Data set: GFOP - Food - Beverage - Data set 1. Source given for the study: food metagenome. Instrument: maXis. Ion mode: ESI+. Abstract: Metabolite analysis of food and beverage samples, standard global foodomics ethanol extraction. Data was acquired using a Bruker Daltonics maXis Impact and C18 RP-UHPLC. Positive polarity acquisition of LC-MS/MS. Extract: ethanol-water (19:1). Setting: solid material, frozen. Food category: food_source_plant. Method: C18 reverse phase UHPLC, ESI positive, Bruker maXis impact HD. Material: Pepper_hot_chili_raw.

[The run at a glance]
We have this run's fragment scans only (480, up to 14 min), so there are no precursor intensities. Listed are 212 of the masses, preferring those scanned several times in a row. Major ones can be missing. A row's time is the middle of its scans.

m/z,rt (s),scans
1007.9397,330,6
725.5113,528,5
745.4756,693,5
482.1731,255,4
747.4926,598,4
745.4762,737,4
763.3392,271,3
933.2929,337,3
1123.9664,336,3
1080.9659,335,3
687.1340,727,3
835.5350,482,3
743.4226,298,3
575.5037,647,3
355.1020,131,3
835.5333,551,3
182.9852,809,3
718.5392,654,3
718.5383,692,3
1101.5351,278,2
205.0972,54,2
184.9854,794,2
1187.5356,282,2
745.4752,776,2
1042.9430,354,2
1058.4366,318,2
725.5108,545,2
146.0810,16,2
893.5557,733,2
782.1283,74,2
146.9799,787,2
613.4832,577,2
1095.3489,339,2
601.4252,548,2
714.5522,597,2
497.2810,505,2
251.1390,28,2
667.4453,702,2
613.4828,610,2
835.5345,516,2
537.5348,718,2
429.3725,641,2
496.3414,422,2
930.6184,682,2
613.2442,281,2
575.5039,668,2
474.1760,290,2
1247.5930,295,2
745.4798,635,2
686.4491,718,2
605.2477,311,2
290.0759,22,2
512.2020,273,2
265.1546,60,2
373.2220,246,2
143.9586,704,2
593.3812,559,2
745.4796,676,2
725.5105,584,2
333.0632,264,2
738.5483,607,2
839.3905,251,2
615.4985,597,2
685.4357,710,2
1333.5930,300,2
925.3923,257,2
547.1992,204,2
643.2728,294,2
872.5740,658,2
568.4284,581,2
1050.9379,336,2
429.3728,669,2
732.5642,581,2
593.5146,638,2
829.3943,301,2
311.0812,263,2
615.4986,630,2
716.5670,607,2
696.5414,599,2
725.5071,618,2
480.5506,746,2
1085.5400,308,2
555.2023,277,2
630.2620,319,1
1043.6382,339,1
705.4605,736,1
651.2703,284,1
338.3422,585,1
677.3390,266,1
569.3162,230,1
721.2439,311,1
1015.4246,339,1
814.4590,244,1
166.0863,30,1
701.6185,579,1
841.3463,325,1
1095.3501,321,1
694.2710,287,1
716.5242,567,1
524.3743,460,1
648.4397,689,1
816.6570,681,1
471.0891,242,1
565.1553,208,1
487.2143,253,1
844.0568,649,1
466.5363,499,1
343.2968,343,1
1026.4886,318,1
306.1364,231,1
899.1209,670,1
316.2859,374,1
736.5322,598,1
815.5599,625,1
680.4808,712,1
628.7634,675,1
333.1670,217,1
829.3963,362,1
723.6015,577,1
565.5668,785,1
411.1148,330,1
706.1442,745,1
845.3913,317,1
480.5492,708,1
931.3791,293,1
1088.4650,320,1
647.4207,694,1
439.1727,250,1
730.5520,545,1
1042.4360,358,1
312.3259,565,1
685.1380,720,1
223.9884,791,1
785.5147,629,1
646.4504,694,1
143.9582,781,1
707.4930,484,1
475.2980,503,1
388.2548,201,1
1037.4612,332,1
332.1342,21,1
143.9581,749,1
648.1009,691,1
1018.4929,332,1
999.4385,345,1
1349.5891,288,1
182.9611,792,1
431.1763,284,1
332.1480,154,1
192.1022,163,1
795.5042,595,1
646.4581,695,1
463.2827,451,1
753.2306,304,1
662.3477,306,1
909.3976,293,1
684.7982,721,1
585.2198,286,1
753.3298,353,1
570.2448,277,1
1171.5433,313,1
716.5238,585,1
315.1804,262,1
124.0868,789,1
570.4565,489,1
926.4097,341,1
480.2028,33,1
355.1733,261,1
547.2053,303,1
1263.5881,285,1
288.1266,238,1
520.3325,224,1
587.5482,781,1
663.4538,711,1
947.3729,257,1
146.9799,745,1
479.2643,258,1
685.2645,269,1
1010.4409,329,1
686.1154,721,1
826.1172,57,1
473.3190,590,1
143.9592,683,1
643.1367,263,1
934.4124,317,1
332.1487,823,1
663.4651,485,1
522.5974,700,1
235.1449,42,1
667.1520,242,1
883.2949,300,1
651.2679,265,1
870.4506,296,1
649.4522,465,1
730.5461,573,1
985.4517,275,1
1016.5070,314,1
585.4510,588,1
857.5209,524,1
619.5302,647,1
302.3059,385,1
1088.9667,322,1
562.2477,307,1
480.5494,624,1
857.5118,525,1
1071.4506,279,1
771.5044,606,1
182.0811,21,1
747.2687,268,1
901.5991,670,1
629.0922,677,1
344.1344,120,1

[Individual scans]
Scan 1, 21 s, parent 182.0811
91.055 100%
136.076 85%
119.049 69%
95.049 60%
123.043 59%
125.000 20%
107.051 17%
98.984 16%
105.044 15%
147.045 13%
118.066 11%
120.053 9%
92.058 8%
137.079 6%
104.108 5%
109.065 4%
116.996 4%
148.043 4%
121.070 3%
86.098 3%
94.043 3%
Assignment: [M+H]+, C9H11NO3, NC(Cc1ccc(O)cc1)C(=O)O, Tyrosine [level 2] Regioisomers cannot be ruled out by MS2. (Carboxylic acids and derivatives)

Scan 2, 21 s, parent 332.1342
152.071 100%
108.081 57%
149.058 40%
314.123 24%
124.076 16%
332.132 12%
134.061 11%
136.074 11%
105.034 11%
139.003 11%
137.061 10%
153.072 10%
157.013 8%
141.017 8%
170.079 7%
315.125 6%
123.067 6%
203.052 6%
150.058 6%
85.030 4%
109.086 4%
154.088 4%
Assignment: Tentatively Pyridoxine + O-Hex, Cc1ncc(COC2OC(CO)C(O)C(O)C2O)c(CO)c1O or a related isomer (C14H21NO8, [M+H]+). Likely class: Pyridines and derivatives.
Candidates for C14H21NO8 [M+H]+, with the chance of each: Pyridoxine + O-Hex, Cc1ncc(COC2OC(CO)C(O)C(O)C2O)c(CO)c1O 0.23; Cc1ncc(COCC2OC(O)C(O)C(O)C2O)c(CO)c1O 0.06; Cc1ncc(COC2(CO)OC(CO)C(O)C2O)c(CO)c1O 0.04; none of these 0.67

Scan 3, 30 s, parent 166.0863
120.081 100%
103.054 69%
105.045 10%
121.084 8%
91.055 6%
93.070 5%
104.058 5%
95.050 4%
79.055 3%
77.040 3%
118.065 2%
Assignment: [M+H]+, C9H11NO2, NC(Cc1ccccc1)C(=O)O, Phenylalanine [level 2] A positional isomer or stereoisomer could give the same spectrum. Compound class: Organic acids and derivatives / Carboxylic acids and derivatives.

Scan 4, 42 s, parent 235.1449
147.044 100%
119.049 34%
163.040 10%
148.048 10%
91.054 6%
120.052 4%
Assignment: Tentative: Coumaroyl putrescin (C13H18N2O2, [M+H]+), NCCCCNC(=O)C=Cc1ccc(O)cc1, or a close isomer. (Phenylpropanoids and polyketides / Cinnamic acids and derivatives)

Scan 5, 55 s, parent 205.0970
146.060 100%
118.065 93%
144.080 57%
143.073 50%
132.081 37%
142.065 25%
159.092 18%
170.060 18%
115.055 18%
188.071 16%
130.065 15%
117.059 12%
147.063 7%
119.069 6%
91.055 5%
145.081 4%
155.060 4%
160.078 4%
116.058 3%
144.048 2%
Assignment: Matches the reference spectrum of Tryptophan. Formula C11H12N2O2, ion [M+H]+, structure NC(Cc1c[nH]c2ccccc12)C(=O)O. No standard was run, so an isomer is possible. Class: Organoheterocyclic compounds / Indoles and derivatives.

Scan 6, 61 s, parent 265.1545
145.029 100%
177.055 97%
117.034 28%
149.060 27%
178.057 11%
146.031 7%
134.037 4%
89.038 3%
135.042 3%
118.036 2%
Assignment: [M+H]+, C14H20N2O3, COc1cc(C=CC(=O)NCCCCN)ccc1O, Feruloylputrescine [level 2] Regioisomers cannot be ruled out by MS2. (Phenylpropanoids and polyketides / Cinnamic acids and derivatives)

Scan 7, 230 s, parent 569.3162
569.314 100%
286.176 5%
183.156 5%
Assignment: [M+Na]+ of C24H50O13; best candidate, uncertain: dodecaethylene glycol, OCCOCCOCCOCCOCCOCCOCCOCCOCCOCCOCCOCCO. This ion alone may not settle the call.

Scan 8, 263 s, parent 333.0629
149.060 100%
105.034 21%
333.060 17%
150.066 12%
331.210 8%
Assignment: Likely Sulfadimethoxine, COc1cc(NS(=O)(=O)c2ccc(N)cc2)nc(OC)n1 (C12H14N4O4S, [M+Na]+). Likely class: Benzene and substituted derivatives. This ion alone may not settle the call.

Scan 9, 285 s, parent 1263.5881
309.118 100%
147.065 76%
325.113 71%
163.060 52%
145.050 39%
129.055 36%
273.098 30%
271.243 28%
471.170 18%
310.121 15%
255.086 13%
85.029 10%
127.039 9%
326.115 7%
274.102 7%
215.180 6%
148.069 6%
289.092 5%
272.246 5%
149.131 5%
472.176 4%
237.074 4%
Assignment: Tentatively C=CC(C)(CCC=C(C)CCC=C(C)CCC=C(C)COC1OC(COC2OC(C)C(O)C(O)C2O)C(O)C(O)C1OC1OC(CO)C(O)C(O)C1O)OC1OC(CO)C(OC2OC(CO)C(O)C(O)C2O)C(O)C1OC1OC(CO)C(O)C(O)C1O or a related isomer (C56H94O31, [M+H]+). Likely class: Prenol lipids.

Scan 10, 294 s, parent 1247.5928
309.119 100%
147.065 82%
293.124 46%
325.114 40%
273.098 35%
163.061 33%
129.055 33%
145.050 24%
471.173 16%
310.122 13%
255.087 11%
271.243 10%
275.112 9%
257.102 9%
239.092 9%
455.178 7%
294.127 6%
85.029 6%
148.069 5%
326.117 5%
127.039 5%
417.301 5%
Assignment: Tentatively C=CC(C)(CCC=C(C)CCC=C(C)CCC=C(C)COC1OC(COC2OC(C)C(O)C(O)C2O)C(OC2OC(C)C(OC3OC(CO)C(O)C(O)C3O)C(O)C2O)C(O)C1O)OC1OC(CO)C(O)C(O)C1OC1OC(CO)C(O)C(O)C1O or a related isomer (C56H94O30, [M+H]+). Likely class: Prenol lipids.

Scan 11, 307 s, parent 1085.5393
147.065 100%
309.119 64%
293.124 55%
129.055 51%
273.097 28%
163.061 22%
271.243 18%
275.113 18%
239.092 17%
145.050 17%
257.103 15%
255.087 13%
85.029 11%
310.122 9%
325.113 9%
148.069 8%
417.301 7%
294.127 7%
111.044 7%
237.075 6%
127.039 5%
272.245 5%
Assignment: Neutral formula C50H84O25 ([M+H]+); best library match Capsianoside ii, SMILES C=CC(C)(CCC=C(C)CCC=C(C)CCC=C(C)COC1OC(C)C(O)C(OC2OC(COC3OC(C)C(O)C(O)C3O)C(O)C(O)C2O)C1O)OC1OC(CO)C(O)C(O)C1OC1OC(CO)C(O)C(O)C1O. A positional isomer or stereoisomer could give the same spectrum. (Prenol lipids)

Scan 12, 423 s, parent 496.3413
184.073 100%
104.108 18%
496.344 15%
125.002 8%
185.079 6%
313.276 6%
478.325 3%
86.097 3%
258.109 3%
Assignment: LPC 16:0, C24H50NO7P, [M+H]+; lysophosphatidylcholine by its class-specific fragments.

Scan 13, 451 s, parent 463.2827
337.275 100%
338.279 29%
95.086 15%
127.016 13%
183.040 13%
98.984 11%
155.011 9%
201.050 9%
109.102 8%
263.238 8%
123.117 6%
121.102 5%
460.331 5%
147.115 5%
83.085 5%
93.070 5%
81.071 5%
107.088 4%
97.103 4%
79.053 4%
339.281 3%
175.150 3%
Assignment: Tentatively CCCCCC=CCC=CCCCCCCCC(=O)OCC(O)COP(=O)(O)OCC or a related isomer (C23H43O7P, [M+H]+). Likely class: Glycerophospholipids.
Candidates for C23H43O7P [M+H]+, with the chance of each: CCCCCC=CCC=CCCCCCCCC(=O)OCC(O)COP(=O)(O)OCC 0.41; CCCCCC=CCC=CCCCCCCCC(=O)OC(CO)COP(=O)(O)OCC (in silico) 0.05; none of these 0.54

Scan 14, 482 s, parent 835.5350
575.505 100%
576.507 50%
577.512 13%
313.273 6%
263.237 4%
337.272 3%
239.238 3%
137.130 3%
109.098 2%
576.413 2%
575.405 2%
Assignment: A weak lead: PI 34:2, C43H79O13P, [M+H]+.

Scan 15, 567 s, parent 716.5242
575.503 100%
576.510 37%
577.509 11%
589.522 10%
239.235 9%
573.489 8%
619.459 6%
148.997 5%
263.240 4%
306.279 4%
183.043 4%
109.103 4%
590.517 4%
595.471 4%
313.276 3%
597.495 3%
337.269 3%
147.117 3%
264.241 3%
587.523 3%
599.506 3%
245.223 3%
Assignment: PE 34:2, C39H74NO8P, [M+H]+; phosphatidylethanolamine by its class-specific fragments. Only the total of carbons and double bonds is known.

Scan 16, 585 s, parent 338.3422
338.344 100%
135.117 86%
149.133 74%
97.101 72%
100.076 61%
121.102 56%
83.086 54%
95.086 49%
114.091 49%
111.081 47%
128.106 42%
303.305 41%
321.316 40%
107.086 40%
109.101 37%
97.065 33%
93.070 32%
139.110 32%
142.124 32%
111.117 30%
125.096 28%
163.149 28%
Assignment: C22H43NO, seen as [M+H]+: FA 22:1 amide. Belongs to fatty acid amide.

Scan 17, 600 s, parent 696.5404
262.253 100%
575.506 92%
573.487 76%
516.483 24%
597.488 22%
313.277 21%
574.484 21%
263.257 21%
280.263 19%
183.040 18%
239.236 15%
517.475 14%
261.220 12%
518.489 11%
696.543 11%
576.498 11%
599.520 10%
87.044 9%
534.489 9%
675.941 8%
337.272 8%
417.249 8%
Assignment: Probably HexCer 34:3;O2, C40H73NO8, as [M+H]+.

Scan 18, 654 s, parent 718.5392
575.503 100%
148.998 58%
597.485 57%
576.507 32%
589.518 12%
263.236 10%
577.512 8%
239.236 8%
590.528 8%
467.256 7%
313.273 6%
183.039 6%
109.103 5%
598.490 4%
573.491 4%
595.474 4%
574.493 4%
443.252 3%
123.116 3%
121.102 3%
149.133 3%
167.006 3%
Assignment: Tentatively 1-palmitoyl-2-linoleoyl-glycero-3-phosphoethanol, CCCCCC=CCC=CCCCCCCCC(=O)OC(COC(=O)CCCCCCCCCCCCCCC)COP(=O)(O)OCC or a related isomer (C39H73O8P, [M+NH4]+). Likely class: Glycerophospholipids.

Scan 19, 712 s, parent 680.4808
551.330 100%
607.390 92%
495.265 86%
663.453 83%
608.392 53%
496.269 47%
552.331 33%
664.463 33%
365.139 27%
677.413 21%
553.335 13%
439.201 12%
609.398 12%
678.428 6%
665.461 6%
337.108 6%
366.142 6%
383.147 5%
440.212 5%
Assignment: Likely Tris(2,4-di-tert-butylphenyl)phosphate, CC(C)(C)c1ccc(OP(=O)(Oc2ccc(C(C)(C)C)cc2C(C)(C)C)Oc2ccc(C(C)(C)C)cc2C(C)(C)C)c(C(C)(C)C)c1 (C42H63O4P, [M+NH4]+). Likely class: Organic phosphoric acids and derivatives.
Candidates for C42H63O4P [M+NH4]+, with the chance of each: Tris(2,4-di-tert-butylphenyl)phosphate, CC(C)(C)c1ccc(OP(=O)(Oc2ccc(C(C)(C)C)cc2C(C)(C)C)Oc2ccc(C(C)(C)C)cc2C(C)(C)C)c(C(C)(C)C)c1 0.82; none of these 0.18

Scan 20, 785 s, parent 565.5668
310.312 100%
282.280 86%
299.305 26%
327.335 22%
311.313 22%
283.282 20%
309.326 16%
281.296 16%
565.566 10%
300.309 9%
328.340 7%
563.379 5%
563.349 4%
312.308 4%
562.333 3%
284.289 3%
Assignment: Tentatively N-[2-(hexadecanoylamino)ethyl]octadecanamide, CCCCCCCCCCCCCCCCCC(=O)NCCNC(=O)CCCCCCCCCCCCCCC or a related isomer (C36H72N2O2, [M+H]+). Likely class: Fatty Acyls.

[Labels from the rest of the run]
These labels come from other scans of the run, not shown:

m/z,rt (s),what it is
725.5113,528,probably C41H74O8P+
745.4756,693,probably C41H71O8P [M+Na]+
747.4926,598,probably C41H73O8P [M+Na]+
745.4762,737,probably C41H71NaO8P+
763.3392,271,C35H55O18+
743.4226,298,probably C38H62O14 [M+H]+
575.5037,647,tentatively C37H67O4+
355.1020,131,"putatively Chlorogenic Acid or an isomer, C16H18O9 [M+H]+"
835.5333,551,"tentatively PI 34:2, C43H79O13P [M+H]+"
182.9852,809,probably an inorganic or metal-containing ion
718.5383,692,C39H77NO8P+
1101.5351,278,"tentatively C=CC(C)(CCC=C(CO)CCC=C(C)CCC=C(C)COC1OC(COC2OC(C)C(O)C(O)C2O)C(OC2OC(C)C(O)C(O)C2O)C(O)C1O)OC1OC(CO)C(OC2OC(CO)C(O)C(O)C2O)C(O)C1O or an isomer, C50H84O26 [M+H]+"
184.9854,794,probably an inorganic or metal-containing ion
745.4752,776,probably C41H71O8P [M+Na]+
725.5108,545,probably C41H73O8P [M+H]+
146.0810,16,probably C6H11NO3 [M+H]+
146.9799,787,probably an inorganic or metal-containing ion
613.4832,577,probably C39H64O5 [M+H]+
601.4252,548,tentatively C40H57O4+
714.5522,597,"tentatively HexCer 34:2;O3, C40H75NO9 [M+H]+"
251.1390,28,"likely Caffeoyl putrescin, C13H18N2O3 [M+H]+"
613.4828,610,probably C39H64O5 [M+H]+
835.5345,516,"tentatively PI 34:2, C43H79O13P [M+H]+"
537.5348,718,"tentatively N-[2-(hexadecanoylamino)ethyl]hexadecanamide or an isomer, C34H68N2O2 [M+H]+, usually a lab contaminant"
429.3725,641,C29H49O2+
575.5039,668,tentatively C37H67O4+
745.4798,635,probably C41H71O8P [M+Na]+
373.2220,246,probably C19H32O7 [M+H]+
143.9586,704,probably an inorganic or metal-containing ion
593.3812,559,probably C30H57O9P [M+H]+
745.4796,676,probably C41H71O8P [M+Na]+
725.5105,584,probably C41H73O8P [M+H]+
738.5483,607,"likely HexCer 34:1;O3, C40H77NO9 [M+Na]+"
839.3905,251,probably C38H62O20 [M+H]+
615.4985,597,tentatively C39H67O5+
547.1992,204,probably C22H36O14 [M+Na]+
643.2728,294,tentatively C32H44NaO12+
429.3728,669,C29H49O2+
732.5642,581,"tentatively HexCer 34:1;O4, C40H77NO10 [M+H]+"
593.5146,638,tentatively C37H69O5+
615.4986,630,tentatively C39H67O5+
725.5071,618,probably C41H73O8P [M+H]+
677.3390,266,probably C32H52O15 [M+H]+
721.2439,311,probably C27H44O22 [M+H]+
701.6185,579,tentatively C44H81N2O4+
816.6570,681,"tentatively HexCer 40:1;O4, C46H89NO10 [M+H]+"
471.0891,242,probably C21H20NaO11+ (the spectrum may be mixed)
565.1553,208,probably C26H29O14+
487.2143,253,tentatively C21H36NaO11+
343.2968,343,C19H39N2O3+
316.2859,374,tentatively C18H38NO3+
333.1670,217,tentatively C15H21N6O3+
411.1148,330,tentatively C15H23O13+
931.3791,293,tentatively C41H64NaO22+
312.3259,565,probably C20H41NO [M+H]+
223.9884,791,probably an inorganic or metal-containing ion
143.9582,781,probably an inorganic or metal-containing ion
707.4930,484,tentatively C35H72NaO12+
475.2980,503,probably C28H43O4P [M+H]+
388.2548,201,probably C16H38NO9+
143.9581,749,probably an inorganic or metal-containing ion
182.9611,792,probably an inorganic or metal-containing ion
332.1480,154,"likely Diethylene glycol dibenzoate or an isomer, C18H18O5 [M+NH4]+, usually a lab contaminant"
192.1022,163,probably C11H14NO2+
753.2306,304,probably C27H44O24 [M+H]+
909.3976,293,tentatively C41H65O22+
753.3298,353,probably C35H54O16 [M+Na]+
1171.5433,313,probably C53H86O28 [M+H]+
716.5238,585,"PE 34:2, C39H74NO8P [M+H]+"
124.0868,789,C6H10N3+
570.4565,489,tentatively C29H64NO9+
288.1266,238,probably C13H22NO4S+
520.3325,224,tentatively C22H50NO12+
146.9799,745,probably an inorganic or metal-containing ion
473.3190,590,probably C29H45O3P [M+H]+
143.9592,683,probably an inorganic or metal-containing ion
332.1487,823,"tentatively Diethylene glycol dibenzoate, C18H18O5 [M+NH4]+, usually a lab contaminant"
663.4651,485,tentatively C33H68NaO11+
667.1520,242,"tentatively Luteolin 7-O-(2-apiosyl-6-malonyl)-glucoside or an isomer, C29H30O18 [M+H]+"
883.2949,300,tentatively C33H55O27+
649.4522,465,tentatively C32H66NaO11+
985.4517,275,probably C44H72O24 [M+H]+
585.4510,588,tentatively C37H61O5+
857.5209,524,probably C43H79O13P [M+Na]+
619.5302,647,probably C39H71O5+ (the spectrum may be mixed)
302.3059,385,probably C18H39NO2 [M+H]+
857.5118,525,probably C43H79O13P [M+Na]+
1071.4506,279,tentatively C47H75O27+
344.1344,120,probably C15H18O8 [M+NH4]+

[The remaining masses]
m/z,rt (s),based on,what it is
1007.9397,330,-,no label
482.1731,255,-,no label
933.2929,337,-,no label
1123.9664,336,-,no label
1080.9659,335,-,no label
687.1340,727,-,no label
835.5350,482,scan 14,"tentatively PI 34:2, C43H79O13P [M+H]+"
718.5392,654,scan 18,"tentatively 1-palmitoyl-2-linoleoyl-glycero-3-phosphoethanol or an isomer, C39H73O8P [M+NH4]+"
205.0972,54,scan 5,"putatively Tryptophan, C11H12N2O2 [M+H]+"
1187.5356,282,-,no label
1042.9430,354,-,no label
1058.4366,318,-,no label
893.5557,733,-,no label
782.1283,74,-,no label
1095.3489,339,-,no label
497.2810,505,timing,probably [M+Na]+ of the molecule that gives 475.2980 (C28H43O4P)
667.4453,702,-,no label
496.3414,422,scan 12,"LPC 16:0, C24H50NO7P [M+H]+"
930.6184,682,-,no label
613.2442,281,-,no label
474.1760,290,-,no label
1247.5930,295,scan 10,"tentatively C=CC(C)(CCC=C(C)CCC=C(C)CCC=C(C)COC1OC(COC2OC(C)C(O)C(O)C2O)C(OC2OC(C)C(OC3OC(CO)C(O)C(O)C3O)C(O)C2O)C(O)C1O)OC1OC(CO)C(O)C(O)C1OC1OC(CO)C(O)C(O)C1O or an isomer, C56H94O30 [M+H]+"
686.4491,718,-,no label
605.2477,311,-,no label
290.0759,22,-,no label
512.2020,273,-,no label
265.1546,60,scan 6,"putatively Feruloylputrescine, C14H20N2O3 [M+H]+"
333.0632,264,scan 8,"likely Sulfadimethoxine, C12H14N4O4S [M+Na]+, often an added standard"
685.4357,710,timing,"probably [M+Na]+ of the molecule that gives 680.4808 (likely Tris(2,4-di-tert-butylphenyl)phosphate), usually a lab contaminant"
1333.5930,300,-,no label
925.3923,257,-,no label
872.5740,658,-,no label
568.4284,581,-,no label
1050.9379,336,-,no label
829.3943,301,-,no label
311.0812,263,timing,"probably [M+H]+ of the molecule that gives 333.0632 (likely Sulfadimethoxine), often an added standard"
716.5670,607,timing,probably [M+H]+ of the molecule that gives 738.5483 (likely HexCer 34:1;O3)
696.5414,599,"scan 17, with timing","likely HexCer 34:3;O2, C40H73NO8 [M+H]+, though it may just be [M+H-H2O]+ of the molecule that gives 714.5522 (tentatively HexCer 34:2;O3)"
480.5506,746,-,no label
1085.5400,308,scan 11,"putatively Capsianoside ii or an isomer, C50H84O25 [M+H]+"
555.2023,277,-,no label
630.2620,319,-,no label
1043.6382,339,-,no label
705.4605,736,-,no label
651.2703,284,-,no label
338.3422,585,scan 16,"putatively FA 22:1 amide, C22H43NO [M+H]+, usually a lab contaminant"
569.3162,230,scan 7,"tentatively dodecaethylene glycol, C24H50O13 [M+Na]+, usually a lab contaminant"
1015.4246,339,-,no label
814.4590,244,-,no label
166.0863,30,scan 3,"putatively Phenylalanine, C9H11NO2 [M+H]+"
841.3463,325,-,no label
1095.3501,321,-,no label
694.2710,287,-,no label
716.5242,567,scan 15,"PE 34:2, C39H74NO8P [M+H]+"
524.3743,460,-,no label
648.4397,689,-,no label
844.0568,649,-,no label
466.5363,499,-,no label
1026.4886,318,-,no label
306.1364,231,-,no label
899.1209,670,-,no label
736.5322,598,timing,probably [M+Na]+ of the molecule that gives 714.5522 (tentatively HexCer 34:2;O3)
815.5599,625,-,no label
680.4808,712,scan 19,"likely Tris(2,4-di-tert-butylphenyl)phosphate, C42H63O4P [M+NH4]+, usually a lab contaminant"
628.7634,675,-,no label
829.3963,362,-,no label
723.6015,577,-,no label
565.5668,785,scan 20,"tentatively N-[2-(hexadecanoylamino)ethyl]octadecanamide or an isomer, C36H72N2O2 [M+H]+, usually a lab contaminant"
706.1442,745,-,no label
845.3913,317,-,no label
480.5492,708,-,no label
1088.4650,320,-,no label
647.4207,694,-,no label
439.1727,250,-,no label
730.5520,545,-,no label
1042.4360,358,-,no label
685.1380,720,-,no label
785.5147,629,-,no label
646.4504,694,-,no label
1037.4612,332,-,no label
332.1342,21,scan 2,"tentatively Pyridoxine + O-Hex or an isomer, C14H21NO8 [M+H]+"
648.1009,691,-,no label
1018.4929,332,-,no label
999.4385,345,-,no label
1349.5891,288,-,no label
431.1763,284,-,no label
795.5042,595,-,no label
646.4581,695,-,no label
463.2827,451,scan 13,"tentatively CCCCCC=CCC=CCCCCCCCC(=O)OCC(O)COP(=O)(O)OCC or an isomer, C23H43O7P [M+H]+"
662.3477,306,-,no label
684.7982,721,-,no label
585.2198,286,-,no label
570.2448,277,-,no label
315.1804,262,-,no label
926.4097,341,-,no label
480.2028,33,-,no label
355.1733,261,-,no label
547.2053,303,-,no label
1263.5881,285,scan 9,"tentatively C=CC(C)(CCC=C(C)CCC=C(C)CCC=C(C)COC1OC(COC2OC(C)C(O)C(O)C2O)C(O)C(O)C1OC1OC(CO)C(O)C(O)C1O)OC1OC(CO)C(OC2OC(CO)C(O)C(O)C2O)C(O)C1OC1OC(CO)C(O)C(O)C1O or an isomer, C56H94O31 [M+H]+"
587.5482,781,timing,"probably [M+Na]+ of the molecule that gives 565.5668 (tentatively N-[2-(hexadecanoylamino)ethyl]octadecanamide or an isomer), usually a lab contaminant"
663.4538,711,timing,"probably [M+H]+ of the molecule that gives 680.4808 (likely Tris(2,4-di-tert-butylphenyl)phosphate), usually a lab contaminant"
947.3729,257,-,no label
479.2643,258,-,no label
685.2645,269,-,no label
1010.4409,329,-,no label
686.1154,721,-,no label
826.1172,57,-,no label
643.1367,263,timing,"probably [2M+Na]+ of the molecule that gives 333.0632 (likely Sulfadimethoxine), often an added standard"
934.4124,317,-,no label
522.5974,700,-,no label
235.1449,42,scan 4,"tentatively Coumaroyl putrescin or an isomer, C13H18N2O2 [M+H]+"
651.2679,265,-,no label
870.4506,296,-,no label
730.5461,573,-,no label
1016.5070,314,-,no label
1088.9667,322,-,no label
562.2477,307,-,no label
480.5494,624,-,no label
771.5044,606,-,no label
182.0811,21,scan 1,"putatively Tyrosine, C9H11NO3 [M+H]+"
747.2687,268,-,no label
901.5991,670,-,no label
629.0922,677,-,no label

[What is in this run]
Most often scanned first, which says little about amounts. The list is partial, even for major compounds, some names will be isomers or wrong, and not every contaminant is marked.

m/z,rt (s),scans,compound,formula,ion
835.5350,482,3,tentatively PI 34:2,C43H79O13P,[M+H]+
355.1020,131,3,putatively Chlorogenic Acid or an isomer,C16H18O9,[M+H]+
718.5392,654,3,tentatively 1-palmitoyl-2-linoleoyl-glycero-3-phosphoethanol or an isomer,C39H73O8P,[M+NH4]+
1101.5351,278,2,tentatively C=CC(C)(CCC=C(CO)CCC=C(C)CCC=C(C)COC1OC(COC2OC(C)C(O)C(O)C2O)C(OC2OC(C)C(O)C(O)C2O)C(O)C1O)OC1OC(CO)C(OC2OC(CO)C(O)C(O)C2O)C(O)C1O or an isomer,C50H84O26,[M+H]+
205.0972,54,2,putatively Tryptophan,C11H12N2O2,[M+H]+
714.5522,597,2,tentatively HexCer 34:2;O3,C40H75NO9,[M+H]+
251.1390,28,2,likely Caffeoyl putrescin,C13H18N2O3,[M+H]+
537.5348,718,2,"tentatively N-[2-(hexadecanoylamino)ethyl]hexadecanamide or an isomer, usually a lab contaminant",C34H68N2O2,[M+H]+
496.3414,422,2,LPC 16:0,C24H50NO7P,[M+H]+
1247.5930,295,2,tentatively C=CC(C)(CCC=C(C)CCC=C(C)CCC=C(C)COC1OC(COC2OC(C)C(O)C(O)C2O)C(OC2OC(C)C(OC3OC(CO)C(O)C(O)C3O)C(O)C2O)C(O)C1O)OC1OC(CO)C(O)C(O)C1OC1OC(CO)C(O)C(O)C1O or an isomer,C56H94O30,[M+H]+
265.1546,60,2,putatively Feruloylputrescine,C14H20N2O3,[M+H]+
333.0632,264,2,"likely Sulfadimethoxine, often an added standard",C12H14N4O4S,[M+Na]+
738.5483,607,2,likely HexCer 34:1;O3,C40H77NO9,[M+Na]+
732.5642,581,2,tentatively HexCer 34:1;O4,C40H77NO10,[M+H]+
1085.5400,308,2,putatively Capsianoside ii or an isomer,C50H84O25,[M+H]+
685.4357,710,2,"likely Tris(2,4-di-tert-butylphenyl)phosphate, usually a lab contaminant",C42H63O4P,probably [M+Na]+
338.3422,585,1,"putatively FA 22:1 amide, usually a lab contaminant",C22H43NO,[M+H]+
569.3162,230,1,"tentatively dodecaethylene glycol, usually a lab contaminant",C24H50O13,[M+Na]+
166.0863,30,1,putatively Phenylalanine,C9H11NO2,[M+H]+
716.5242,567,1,PE 34:2,C39H74NO8P,[M+H]+
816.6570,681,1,tentatively HexCer 40:1;O4,C46H89NO10,[M+H]+
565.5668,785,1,"tentatively N-[2-(hexadecanoylamino)ethyl]octadecanamide or an isomer, usually a lab contaminant",C36H72N2O2,[M+H]+
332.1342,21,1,tentatively Pyridoxine + O-Hex or an isomer,C14H21NO8,[M+H]+
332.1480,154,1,"likely Diethylene glycol dibenzoate or an isomer, usually a lab contaminant",C18H18O5,[M+NH4]+
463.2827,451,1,tentatively CCCCCC=CCC=CCCCCCCCC(=O)OCC(O)COP(=O)(O)OCC or an isomer,C23H43O7P,[M+H]+
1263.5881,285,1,tentatively C=CC(C)(CCC=C(C)CCC=C(C)CCC=C(C)COC1OC(COC2OC(C)C(O)C(O)C2O)C(O)C(O)C1OC1OC(CO)C(O)C(O)C1O)OC1OC(CO)C(OC2OC(CO)C(O)C(O)C2O)C(O)C1OC1OC(CO)C(O)C(O)C1O or an isomer,C56H94O31,[M+H]+
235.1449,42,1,tentatively Coumaroyl putrescin or an isomer,C13H18N2O2,[M+H]+
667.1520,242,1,tentatively Luteolin 7-O-(2-apiosyl-6-malonyl)-glucoside or an isomer,C29H30O18,[M+H]+
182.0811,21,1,putatively Tyrosine,C9H11NO3,[M+H]+